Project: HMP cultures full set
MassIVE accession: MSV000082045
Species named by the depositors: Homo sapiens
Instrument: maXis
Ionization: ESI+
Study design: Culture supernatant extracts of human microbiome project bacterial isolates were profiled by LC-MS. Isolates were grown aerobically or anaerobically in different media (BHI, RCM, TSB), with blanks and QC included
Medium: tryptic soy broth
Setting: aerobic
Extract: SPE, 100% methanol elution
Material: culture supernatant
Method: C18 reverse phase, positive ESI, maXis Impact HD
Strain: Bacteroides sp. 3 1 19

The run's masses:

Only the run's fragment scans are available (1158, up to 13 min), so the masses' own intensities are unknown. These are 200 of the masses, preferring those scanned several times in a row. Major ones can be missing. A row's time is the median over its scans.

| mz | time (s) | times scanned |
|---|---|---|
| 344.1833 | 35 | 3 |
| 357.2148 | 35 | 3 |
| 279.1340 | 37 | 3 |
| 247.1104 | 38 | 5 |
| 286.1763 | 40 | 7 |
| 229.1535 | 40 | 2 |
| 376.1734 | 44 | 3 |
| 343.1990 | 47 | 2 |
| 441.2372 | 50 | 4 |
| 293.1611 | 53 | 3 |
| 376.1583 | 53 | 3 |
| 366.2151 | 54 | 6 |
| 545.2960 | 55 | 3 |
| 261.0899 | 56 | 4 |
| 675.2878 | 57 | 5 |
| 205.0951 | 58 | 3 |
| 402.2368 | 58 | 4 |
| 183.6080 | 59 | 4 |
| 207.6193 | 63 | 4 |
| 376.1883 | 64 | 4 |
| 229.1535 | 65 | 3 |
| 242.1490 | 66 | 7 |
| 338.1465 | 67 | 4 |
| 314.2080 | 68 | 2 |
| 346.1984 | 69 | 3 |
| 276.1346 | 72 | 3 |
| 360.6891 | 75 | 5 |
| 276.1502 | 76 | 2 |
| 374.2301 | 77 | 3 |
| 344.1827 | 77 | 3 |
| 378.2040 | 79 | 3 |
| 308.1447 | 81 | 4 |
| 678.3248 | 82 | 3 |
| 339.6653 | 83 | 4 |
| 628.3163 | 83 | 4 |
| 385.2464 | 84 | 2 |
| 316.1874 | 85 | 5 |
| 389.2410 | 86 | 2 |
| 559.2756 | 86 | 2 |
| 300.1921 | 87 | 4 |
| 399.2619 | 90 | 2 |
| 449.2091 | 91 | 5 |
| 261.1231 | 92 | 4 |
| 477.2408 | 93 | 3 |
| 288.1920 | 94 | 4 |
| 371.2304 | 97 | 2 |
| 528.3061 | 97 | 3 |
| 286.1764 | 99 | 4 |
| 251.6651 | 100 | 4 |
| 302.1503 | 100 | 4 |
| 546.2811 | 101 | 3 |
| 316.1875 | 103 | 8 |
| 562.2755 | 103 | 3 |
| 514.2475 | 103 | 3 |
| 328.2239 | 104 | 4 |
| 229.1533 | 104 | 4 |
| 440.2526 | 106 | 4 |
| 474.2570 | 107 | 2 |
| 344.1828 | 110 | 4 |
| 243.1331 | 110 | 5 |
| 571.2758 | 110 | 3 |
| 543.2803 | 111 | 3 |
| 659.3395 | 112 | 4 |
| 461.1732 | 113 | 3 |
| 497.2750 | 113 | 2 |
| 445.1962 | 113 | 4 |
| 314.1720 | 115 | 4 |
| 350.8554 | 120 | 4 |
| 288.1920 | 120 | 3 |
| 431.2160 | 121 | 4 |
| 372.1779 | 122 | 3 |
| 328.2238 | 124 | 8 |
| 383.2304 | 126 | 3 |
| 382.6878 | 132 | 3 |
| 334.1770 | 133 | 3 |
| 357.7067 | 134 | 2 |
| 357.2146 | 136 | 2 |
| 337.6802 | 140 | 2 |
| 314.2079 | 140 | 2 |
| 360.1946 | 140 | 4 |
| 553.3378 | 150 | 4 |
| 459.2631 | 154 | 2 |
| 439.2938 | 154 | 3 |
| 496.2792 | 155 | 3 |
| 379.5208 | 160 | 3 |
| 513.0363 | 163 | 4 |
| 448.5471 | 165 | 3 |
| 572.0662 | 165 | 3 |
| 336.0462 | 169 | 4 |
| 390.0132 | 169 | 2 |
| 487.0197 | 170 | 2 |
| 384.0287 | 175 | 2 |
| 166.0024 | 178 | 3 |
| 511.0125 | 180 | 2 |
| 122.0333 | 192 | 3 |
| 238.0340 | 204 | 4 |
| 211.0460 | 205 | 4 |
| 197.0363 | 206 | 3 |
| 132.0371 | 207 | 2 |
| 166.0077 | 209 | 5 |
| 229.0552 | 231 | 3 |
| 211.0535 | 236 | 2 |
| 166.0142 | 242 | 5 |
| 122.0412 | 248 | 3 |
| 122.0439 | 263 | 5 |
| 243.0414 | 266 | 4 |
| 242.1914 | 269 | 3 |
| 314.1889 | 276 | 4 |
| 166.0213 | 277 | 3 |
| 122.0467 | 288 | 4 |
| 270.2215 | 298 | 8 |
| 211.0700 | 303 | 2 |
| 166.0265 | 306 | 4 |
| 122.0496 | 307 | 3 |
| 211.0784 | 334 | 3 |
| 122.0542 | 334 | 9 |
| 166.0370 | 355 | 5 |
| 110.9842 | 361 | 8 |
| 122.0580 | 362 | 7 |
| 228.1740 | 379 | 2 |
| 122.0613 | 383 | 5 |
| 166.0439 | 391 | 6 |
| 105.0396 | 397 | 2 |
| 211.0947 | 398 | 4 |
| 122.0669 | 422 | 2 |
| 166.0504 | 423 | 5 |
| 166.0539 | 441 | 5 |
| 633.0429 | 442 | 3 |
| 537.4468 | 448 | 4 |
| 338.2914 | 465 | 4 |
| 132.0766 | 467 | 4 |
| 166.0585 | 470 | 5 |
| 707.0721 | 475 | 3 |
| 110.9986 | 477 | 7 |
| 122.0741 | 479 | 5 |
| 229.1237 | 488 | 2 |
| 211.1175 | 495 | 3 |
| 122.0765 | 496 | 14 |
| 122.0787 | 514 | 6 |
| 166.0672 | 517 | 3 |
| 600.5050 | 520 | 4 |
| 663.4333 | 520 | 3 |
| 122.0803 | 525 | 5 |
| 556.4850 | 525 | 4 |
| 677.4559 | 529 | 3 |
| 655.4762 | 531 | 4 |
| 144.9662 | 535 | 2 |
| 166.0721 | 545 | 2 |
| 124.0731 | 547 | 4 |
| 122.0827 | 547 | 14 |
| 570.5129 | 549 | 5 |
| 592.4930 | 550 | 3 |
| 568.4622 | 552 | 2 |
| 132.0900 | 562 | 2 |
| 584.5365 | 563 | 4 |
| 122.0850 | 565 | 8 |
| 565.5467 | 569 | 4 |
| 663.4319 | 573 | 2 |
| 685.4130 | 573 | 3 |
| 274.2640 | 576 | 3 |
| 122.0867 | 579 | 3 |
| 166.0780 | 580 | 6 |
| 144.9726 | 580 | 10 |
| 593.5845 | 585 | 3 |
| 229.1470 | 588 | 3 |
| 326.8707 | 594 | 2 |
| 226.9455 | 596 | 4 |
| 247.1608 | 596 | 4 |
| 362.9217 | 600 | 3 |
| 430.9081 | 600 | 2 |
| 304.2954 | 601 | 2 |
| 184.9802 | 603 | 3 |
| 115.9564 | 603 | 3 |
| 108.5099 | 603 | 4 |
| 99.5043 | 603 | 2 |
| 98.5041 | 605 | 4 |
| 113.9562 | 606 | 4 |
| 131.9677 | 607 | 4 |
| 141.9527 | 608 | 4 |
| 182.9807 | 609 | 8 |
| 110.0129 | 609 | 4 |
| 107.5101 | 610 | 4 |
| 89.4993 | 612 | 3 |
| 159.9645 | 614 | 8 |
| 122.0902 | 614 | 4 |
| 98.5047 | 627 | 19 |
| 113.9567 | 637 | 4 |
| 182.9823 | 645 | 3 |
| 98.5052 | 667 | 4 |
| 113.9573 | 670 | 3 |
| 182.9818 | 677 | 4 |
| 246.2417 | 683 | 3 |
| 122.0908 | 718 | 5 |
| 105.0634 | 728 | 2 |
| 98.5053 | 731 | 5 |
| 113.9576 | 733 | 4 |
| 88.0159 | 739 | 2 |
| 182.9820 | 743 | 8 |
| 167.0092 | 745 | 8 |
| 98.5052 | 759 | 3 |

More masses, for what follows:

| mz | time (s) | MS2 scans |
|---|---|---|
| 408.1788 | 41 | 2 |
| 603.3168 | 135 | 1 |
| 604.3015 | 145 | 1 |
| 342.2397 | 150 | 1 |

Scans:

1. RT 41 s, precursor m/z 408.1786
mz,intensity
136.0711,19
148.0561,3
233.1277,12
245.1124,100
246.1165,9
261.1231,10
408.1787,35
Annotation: [M+H]+ of C19H25N3O7; probably Tyr-Pro-Glu, NC(Cc1ccc(O)cc1)C(=O)N1CCCC1C(=O)NC(CCC(=O)O)C(=O)O or a near isomer. Class: Polypeptides.
Fragment ions:
- 136.0711: C3H10N3O3+
- 233.1277: C13H17N2O2+
- 245.1124: C10H17N2O5+
- 261.1231: C14H17N2O3+
- 408.1787: C19H26N3O7+ precursor

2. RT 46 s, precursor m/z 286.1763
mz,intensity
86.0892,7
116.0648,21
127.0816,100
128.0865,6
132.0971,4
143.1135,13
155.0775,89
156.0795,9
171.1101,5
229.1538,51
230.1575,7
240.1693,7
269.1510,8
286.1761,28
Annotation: C13H24N3O4+; most likely C13H23N3O4 as [M+H]+. No structure assigned. Much of the strong signal is not assigned to this ion.

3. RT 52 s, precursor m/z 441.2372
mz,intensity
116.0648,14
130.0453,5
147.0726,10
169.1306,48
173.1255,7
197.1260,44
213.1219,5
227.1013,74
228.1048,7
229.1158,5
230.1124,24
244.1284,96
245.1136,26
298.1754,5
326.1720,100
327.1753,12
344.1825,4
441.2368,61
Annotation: C20H33N4O7+; most likely C20H32N4O7 as [M+H]+. No structure assigned.
Candidates for C20H32N4O7 [M+H]+, with the chance of each:
- CC(C)C(NC(=O)C1CCCN1)C(=O)NC(CCC(=O)O)C(=O)N1CCCC1C(=O)O (in silico) (0.14)
- not listed (0.86)
Fragment ions:
- 213.1219: C10H17N2O3+
- 227.1013: C10H15N2O4+
- 230.1124: C9H16N3O4+
- 244.1284: C10H18N3O4+
- 245.1136: C10H17N2O5+
- 298.1754: C14H24N3O4+
- 344.1825: C15H26N3O6+ (loss of C5H7NO)
- 441.2368: C20H33N4O7+ precursor

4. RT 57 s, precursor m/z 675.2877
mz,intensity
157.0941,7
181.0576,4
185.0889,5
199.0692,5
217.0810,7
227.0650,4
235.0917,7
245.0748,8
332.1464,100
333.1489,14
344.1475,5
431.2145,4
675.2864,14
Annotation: C27H43N6O14+; most likely C27H42N6O14 as [M+H]+. No structure assigned. Class: Polypeptides.
Candidates for C27H42N6O14 [M+H]+, with the chance of each:
- CC(C)C(NC(=O)C(CC(=O)O)NC(=O)C(N)CCC(=O)O)C(=O)N1CCCC1C(=O)NC(CO)C(=O)NC(CCC(=O)O)C(=O)O (in silico) (0.11)
- CC(C)C(NC(=O)C(CCC(=O)O)NC(=O)C(N)CC(=O)O)C(=O)N1CCCC1C(=O)NC(CO)C(=O)NC(CCC(=O)O)C(=O)O (in silico) (0.04)
- not listed (0.85)

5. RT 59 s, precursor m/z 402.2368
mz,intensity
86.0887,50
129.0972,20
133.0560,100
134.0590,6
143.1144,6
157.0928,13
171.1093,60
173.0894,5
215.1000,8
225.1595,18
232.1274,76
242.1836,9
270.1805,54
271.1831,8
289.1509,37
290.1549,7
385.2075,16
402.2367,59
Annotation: C17H32N5O6+; most likely C17H31N5O6 as [M+H]+. No structure assigned.

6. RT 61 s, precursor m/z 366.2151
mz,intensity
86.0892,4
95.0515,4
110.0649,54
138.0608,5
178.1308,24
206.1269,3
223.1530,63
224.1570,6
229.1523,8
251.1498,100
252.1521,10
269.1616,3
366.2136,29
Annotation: C17H28N5O4+; most likely C17H27N5O4 as [M+H]+. No structure assigned. Class: Carboxylic acids and derivatives.
Fragment ions:
- 223.1530: C11H19N4O+
- 251.1498: C12H19N4O2+
- 366.2136: C17H28N5O4+ precursor

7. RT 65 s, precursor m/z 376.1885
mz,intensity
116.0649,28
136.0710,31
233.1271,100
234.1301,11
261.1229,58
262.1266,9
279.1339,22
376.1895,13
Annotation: C19H26N3O5+; most likely C19H25N3O5 as [M+H]+. No structure assigned.
Candidates for C19H25N3O5 [M+H]+, with the chance of each:
- Pro-Tyr-Pro, O=C(NC(Cc1ccc(O)cc1)C(=O)N1CCCC1C(=O)O)C1CCCN1 (0.46)
- Tyr-Pro-Pro, NC(Cc1ccc(O)cc1)C(=O)N1CCCC1C(=O)N1CCCC1C(=O)O (0.06)
- not listed (0.48)
Fragment ions:
- 136.0710: C3H10N3O3+
- 233.1271: C13H17N2O2+
- 261.1229: C14H17N2O3+
- 279.1339: C14H19N2O4+ (loss of C5H7NO)
- 376.1895: C19H26N3O5+ precursor

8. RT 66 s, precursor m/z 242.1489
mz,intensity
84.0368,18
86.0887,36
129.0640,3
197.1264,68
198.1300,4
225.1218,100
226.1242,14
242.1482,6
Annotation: C11H20N3O3+; most likely C11H19N3O3 as [M+H]+. No structure assigned.
Fragment ions:
- 197.1264: C10H17N2O2+ (loss of CH3NO)
- 225.1218: C11H17N2O3+ (loss of NH3)
- 242.1482: C11H20N3O3+ precursor

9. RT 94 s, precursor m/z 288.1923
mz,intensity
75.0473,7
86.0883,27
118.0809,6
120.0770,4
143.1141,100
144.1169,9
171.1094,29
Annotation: C13H26N3O4+; most likely C13H25N3O4 as [M+H]+. No structure assigned. Much of the strong signal is not assigned to this ion.

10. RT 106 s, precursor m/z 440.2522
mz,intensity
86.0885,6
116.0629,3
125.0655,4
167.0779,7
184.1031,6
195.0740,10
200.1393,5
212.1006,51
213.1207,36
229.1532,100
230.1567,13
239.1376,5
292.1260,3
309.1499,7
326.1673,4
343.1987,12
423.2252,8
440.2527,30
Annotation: C20H34N5O6+; most likely C20H33N5O6 as [M+H]+. No structure assigned.
Candidates for C20H33N5O6 [M+H]+, with the chance of each:
- CC(C)CC(NC(=O)C1CCCN1C(=O)C(CC(N)=O)NC(=O)C1CCCN1)C(=O)O (in silico) (0.09)
- CCC(C)C(NC(=O)C1CCCN1C(=O)C(CC(N)=O)NC(=O)C1CCCN1)C(=O)O (in silico) (0.06)
- not listed (0.85)
Fragment ions:
- 200.1393: C9H18N3O2+
- 213.1207: C8H15N5O2+•
- 229.1532: C11H21N2O3+
- 239.1376: C12H19N2O3+
- 423.2252: C20H31N4O6+ (loss of NH3)
- 440.2527: C20H34N5O6+ precursor

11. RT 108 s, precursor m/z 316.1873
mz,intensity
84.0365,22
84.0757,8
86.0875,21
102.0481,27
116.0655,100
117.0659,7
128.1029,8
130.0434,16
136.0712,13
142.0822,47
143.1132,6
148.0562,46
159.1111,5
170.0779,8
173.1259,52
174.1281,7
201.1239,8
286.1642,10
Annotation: C14H26N3O5+; most likely C14H25N3O5 as [M+H]+. No structure assigned. Much of the strong signal is not assigned to this ion.

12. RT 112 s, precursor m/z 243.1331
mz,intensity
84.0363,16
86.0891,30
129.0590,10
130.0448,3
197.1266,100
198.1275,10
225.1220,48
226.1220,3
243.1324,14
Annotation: C11H19N2O4+; most likely C11H18N2O4 as [M+H]+. No structure assigned. This scan alone may not settle the call.
Candidates for C11H18N2O4 [M+H]+, with the chance of each:
- PyroglutamylIsoleucine, CCC(C)C(NC(=O)C1CCC(=O)N1)C(=O)O (0.09)
- Pyroglutamylleucine, CC(C)CC(NC(=O)C1CCC(=O)N1)C(=O)O (0.05)
- not listed (0.86)
Fragment ions:
- 197.1266: C10H17N2O2+ (loss of CH2O2)
- 225.1220: C11H17N2O3+ (loss of H2O)
- 243.1324: C11H19N2O4+ precursor

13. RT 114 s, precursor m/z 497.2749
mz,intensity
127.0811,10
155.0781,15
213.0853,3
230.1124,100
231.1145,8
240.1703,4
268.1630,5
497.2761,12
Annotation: [M+H]+ of C22H36N6O7; a weak lead is CCC(C)C(NC(=O)C1CCCN1C(=O)CN)C(=O)N1CCCC1C(=O)NC(CC(N)=O)C(=O)O or something close to it. Class: Polypeptides.
Fragment ions:
- 230.1124: C9H16N3O4+
- 497.2761: C22H37N6O7+ precursor

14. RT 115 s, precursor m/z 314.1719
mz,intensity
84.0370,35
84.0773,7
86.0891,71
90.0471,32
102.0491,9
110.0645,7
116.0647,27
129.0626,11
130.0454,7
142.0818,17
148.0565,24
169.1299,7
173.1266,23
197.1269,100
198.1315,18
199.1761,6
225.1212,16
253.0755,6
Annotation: C14H24N3O5+; most likely C14H23N3O5 as [M+H]+. No structure assigned.

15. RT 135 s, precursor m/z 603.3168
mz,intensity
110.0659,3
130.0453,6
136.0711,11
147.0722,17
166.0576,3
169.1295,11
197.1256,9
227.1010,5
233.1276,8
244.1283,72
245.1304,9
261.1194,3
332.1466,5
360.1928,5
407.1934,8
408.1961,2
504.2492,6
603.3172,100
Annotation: [M+H]+ of C29H42N6O8; probably CC(C)C(N)C(=O)N1CCCC1C(=O)NC(Cc1ccc(O)cc1)C(=O)N1CCCC1C(=O)NC(CCC(N)=O)C(=O)O or a near isomer. Class: Polypeptides.
Fragment ions:
- 136.0711: C3H10N3O3+
- 197.1256: C8H15N5O+•
- 227.1010: C10H15N2O4+
- 233.1276: C13H17N2O2+
- 244.1283: C10H18N3O4+
- 261.1194: C9H17N4O5+
- 603.3172: C29H43N6O8+ precursor

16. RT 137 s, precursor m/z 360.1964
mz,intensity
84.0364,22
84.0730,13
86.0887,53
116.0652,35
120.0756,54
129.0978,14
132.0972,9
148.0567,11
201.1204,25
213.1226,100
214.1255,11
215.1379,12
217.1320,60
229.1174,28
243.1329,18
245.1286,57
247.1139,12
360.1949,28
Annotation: C16H30N3O4S+; most likely C16H29N3O4S as [M+H]+. No structure assigned. This scan alone may not settle the call.
Candidates for C16H29N3O4S [M+H]+, with the chance of each:
- Met-Pro-Ile, CCC(C)C(NC(=O)C1CCCN1C(=O)C(N)CCSC)C(=O)O (0.18)
- Met-Ile-Pro, CCC(C)C(NC(=O)C(N)CCSC)C(=O)N1CCCC1C(=O)O (0.09)
- Met-Pro-Leu, CSCCC(N)C(=O)N1CCCC1C(=O)NC(CC(C)C)C(=O)O (0.05)
- Met-Leu-Pro, CSCCC(N)C(=O)NC(CC(C)C)C(=O)N1CCCC1C(=O)O (0.04)
- not listed (0.64)
Fragment ions:
- 120.0756: C3H10N3O2+
- 213.1226: C10H17N2O3+
- 215.1379: C10H19N2O3+
- 217.1320: C13H17N2O+
- 229.1174: C10H17N2O4+
- 243.1329: C11H19N2O4+
- 245.1286: C14H17N2O2+
- 247.1139: C15H19OS+
- 360.1949: C16H30N3O4S+ precursor

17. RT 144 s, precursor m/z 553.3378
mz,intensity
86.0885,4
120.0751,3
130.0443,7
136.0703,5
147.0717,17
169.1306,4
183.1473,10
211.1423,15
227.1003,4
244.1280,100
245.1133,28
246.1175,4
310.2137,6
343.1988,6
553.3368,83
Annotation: C26H45N6O7+; most likely C26H44N6O7 as [M+H]+. No structure assigned.
Candidates for C26H44N6O7 [M+H]+, with the chance of each:
- CC(C)CC(N)C(=O)N1CCCC1C(=O)NC(C(=O)N1CCCC1C(=O)NC(CCC(N)=O)C(=O)O)C(C)C (0.49)
- CCC(C)C(N)C(=O)N1CCCC1C(=O)NC(C(=O)N1CCCC1C(=O)NC(CCC(N)=O)C(=O)O)C(C)C (in silico) (0.04)
- not listed (0.47)
Fragment ions:
- 244.1280: C10H18N3O4+
- 553.3368: C26H45N6O7+ precursor

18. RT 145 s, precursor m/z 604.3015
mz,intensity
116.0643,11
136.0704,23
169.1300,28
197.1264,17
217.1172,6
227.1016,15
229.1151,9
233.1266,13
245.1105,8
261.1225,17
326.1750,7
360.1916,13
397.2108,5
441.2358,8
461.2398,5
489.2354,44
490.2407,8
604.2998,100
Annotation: [M+H]+ of C29H41N5O9; probably beta-casochemotide-1, CC(C)C(NC(=O)C1CCCN1C(=O)C(N)Cc1ccc(O)cc1)C(=O)NC(CCC(=O)O)C(=O)N1CCCC1C(=O)O or a near isomer. Class: Polypeptides.
Fragment ions:
- 136.0704: C3H10N3O3+
- 217.1172: C9H17N2O4+
- 227.1016: C10H15N2O4+
- 229.1151: C5H17N4O6+
- 245.1105: C8H15N5O4+•
- 261.1225: C14H17N2O3+
- 326.1750: C20H24NO3+
- 360.1916: C19H26N3O4+
- 397.2108: C23H29N2O4+
- 604.2998: C29H42N5O9+ precursor

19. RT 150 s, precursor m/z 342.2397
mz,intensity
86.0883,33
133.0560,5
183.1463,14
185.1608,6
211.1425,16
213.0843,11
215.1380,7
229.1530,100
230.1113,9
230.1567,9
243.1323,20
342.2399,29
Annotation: [M+H]+ of C17H31N3O4; a weak lead is diprotin A, CCC(C)C(N)C(=O)N1CCCC1C(=O)NC(C(=O)O)C(C)CC or something close to it. This scan alone may not settle the call.
Candidates for C17H31N3O4 [M+H]+, with the chance of each:
- diprotin A, CCC(C)C(N)C(=O)N1CCCC1C(=O)NC(C(=O)O)C(C)CC (0.14)
- not listed (0.86)
Fragment ions:
- 211.1425: C11H19N2O2+
- 215.1380: C10H19N2O3+
- 229.1530: C11H21N2O3+
- 230.1113: C9H16N3O4+
- 243.1323: C11H19N2O4+ (loss of C6H13N)
- 342.2399: C17H32N3O4+ precursor

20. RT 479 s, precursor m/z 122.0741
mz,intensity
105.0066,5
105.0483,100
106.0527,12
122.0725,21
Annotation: C3H12N3S+; most likely C3H11N3S as [M+H]+. No structure assigned.
Candidates for C3H11N3S [M+H]+, with the chance of each:
- CS(N)(N)N1CC1 (0.07)
- CS(C)(N)C(=N)N (0.04)
- not listed (0.89)
Fragment ions:
- 105.0483: C3H9N2S+ (loss of NH3)

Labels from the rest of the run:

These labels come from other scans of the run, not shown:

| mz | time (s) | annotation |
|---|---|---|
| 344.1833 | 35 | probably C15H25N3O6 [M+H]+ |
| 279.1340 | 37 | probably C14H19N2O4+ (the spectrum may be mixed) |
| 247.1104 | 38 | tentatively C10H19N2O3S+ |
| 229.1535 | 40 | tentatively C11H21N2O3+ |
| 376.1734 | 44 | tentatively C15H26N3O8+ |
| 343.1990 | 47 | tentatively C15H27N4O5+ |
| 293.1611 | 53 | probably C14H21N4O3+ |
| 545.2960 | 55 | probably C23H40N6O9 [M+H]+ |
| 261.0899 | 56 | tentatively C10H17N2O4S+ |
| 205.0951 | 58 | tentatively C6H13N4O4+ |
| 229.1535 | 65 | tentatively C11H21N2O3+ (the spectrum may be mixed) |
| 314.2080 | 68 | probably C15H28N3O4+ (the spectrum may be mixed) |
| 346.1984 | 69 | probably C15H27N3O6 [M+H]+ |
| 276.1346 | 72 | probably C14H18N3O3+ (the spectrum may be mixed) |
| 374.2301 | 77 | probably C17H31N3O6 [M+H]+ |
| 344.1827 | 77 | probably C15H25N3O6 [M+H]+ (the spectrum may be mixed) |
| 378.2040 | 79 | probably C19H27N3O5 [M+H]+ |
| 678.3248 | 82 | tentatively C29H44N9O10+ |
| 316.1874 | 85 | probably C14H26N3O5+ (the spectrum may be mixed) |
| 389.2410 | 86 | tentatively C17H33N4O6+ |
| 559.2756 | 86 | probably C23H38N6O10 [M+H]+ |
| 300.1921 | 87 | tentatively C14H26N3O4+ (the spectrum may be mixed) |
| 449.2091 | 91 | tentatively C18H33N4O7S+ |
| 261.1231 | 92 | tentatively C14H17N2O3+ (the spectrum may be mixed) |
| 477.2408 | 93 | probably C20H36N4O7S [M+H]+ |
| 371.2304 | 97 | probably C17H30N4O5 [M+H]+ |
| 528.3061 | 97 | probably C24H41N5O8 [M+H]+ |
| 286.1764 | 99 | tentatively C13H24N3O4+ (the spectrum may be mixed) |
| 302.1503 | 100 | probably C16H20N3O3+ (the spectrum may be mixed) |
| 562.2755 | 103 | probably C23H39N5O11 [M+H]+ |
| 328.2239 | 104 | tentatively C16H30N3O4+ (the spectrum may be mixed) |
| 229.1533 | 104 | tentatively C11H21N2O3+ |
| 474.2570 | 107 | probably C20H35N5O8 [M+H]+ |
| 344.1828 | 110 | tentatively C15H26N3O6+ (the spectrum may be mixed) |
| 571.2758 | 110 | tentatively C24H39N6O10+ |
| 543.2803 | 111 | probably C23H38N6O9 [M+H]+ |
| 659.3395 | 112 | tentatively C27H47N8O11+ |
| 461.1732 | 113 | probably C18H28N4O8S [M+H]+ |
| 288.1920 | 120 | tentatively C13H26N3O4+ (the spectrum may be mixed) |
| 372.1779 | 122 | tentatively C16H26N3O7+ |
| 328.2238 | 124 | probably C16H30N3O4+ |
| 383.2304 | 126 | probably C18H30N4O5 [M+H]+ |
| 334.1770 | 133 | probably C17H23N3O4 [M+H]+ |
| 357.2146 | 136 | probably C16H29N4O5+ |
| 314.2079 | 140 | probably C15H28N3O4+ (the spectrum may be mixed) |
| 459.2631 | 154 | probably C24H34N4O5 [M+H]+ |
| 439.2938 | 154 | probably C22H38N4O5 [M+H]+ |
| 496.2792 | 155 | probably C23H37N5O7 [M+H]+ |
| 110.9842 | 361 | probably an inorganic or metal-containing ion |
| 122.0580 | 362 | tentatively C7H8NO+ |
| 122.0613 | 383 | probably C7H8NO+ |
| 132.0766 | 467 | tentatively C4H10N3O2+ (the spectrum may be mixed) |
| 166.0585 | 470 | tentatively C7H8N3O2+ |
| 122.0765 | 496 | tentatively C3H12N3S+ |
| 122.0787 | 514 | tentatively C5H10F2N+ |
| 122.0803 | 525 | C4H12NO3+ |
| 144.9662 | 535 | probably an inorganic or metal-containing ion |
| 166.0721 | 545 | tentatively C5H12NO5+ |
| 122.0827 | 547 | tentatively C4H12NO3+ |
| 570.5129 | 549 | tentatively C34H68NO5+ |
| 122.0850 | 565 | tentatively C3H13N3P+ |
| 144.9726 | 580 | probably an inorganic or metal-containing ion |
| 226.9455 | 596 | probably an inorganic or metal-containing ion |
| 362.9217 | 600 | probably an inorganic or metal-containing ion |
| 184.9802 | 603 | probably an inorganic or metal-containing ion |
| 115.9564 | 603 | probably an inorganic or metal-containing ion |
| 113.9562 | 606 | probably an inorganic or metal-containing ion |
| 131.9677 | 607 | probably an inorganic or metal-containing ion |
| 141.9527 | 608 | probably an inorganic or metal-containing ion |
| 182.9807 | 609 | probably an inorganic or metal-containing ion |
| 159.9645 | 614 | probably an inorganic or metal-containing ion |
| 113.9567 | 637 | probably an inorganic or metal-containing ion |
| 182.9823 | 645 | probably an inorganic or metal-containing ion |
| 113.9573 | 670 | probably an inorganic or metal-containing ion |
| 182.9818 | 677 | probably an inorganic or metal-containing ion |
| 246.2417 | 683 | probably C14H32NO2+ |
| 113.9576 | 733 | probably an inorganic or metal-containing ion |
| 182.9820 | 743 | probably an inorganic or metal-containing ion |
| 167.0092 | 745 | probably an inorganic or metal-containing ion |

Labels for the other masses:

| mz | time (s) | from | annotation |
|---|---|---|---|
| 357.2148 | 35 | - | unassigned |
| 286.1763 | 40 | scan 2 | probably C13H23N3O4 [M+H]+ (the spectrum may be mixed) |
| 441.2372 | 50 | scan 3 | probably C20H32N4O7 [M+H]+ |
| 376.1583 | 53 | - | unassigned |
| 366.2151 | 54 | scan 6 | probably C17H27N5O4 [M+H]+ |
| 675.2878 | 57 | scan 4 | probably C27H42N6O14 [M+H]+ |
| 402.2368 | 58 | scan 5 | probably C17H31N5O6 [M+H]+ |
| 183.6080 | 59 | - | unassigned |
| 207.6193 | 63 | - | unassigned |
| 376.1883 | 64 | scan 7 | probably C19H25N3O5 [M+H]+ |
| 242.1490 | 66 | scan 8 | probably C11H19N3O3 [M+H]+ |
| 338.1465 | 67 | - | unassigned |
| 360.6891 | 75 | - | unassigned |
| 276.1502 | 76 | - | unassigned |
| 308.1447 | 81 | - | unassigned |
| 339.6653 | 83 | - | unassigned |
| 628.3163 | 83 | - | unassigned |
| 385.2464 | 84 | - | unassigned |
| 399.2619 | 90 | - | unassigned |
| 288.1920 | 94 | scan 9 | probably C13H25N3O4 [M+H]+ (the spectrum may be mixed) |
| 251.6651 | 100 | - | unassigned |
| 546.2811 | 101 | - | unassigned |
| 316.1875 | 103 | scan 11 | probably C14H25N3O5 [M+H]+ (the spectrum may be mixed) |
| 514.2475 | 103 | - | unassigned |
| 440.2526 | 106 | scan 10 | probably C20H33N5O6 [M+H]+ |
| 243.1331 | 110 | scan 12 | probably C11H18N2O4 [M+H]+ |
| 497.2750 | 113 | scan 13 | tentatively CCC(C)C(NC(=O)C1CCCN1C(=O)CN)C(=O)N1CCCC1C(=O)NC(CC(N)=O)C(=O)O or an isomer, C22H36N6O7 [M+H]+ |
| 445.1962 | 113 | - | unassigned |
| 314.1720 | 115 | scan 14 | probably C14H23N3O5 [M+H]+ |
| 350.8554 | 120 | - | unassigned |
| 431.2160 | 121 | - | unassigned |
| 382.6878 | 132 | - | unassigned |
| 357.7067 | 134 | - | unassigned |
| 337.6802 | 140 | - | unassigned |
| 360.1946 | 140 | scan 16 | probably C16H29N3O4S [M+H]+ |
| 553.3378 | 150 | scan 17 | probably C26H44N6O7 [M+H]+ |
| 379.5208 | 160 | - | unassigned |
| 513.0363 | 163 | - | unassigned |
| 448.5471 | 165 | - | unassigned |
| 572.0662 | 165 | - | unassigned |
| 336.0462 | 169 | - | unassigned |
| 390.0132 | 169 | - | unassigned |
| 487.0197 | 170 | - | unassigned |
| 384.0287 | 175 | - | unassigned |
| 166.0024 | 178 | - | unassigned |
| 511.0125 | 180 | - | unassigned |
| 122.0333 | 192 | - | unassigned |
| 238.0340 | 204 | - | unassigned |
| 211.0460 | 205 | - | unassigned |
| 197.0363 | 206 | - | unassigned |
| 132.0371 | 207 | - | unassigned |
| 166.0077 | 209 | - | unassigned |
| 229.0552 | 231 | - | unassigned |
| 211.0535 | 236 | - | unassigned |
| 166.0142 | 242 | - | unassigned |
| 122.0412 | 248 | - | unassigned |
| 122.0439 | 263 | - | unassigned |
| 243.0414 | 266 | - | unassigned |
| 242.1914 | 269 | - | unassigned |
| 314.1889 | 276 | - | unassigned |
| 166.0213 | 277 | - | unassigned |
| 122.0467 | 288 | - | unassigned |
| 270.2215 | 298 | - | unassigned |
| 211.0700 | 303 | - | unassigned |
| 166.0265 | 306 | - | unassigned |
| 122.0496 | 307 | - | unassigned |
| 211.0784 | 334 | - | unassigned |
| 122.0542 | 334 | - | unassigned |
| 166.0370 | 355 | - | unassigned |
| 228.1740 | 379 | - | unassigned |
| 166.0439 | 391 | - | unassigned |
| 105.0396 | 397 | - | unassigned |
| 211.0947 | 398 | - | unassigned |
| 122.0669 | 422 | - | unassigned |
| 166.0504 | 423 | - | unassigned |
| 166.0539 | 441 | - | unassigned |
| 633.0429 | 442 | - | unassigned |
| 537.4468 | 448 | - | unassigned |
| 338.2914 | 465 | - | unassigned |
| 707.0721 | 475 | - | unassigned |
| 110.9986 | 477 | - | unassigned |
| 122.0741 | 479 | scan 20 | probably C3H11N3S [M+H]+ |
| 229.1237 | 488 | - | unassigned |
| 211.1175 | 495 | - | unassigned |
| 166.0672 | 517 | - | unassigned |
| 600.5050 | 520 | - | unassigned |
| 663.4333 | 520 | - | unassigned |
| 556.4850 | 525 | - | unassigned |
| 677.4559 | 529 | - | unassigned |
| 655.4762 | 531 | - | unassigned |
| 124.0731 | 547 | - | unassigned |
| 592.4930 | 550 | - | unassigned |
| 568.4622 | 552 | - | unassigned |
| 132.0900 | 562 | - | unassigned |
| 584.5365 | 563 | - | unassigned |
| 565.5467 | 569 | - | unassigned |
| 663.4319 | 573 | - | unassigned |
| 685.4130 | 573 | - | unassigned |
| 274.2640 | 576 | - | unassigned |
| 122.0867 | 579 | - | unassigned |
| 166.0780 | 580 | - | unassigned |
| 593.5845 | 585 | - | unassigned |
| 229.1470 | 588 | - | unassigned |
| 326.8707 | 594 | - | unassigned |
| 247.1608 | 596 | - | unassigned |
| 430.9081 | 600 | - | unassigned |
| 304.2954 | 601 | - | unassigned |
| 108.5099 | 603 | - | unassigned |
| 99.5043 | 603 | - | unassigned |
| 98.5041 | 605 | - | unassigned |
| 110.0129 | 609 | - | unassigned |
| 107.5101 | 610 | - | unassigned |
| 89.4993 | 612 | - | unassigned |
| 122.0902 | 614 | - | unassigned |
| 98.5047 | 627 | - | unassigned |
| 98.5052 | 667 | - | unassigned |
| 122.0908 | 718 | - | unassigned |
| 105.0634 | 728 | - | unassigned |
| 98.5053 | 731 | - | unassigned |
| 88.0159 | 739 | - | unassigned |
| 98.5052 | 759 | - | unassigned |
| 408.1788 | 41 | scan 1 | likely Tyr-Pro-Glu or an isomer, C19H25N3O7 [M+H]+ |
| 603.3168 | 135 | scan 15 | likely CC(C)C(N)C(=O)N1CCCC1C(=O)NC(Cc1ccc(O)cc1)C(=O)N1CCCC1C(=O)NC(CCC(N)=O)C(=O)O or an isomer, C29H42N6O8 [M+H]+ |
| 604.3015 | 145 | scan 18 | likely beta-casochemotide-1 or an isomer, C29H41N5O9 [M+H]+ |
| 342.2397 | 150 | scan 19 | tentatively diprotin A or an isomer, C17H31N3O4 [M+H]+ |

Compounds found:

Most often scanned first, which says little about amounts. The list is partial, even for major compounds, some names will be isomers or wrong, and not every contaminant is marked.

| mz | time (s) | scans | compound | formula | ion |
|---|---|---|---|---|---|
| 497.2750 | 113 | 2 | tentatively CCC(C)C(NC(=O)C1CCCN1C(=O)CN)C(=O)N1CCCC1C(=O)NC(CC(N)=O)C(=O)O or an isomer | C22H36N6O7 | [M+H]+ |
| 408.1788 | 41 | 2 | likely Tyr-Pro-Glu or an isomer | C19H25N3O7 | [M+H]+ |
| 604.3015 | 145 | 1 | likely beta-casochemotide-1 or an isomer | C29H41N5O9 | [M+H]+ |
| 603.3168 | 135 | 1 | likely CC(C)C(N)C(=O)N1CCCC1C(=O)NC(Cc1ccc(O)cc1)C(=O)N1CCCC1C(=O)NC(CCC(N)=O)C(=O)O or an isomer | C29H42N6O8 | [M+H]+ |
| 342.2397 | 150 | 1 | tentatively diprotin A or an isomer | C17H31N3O4 | [M+H]+ |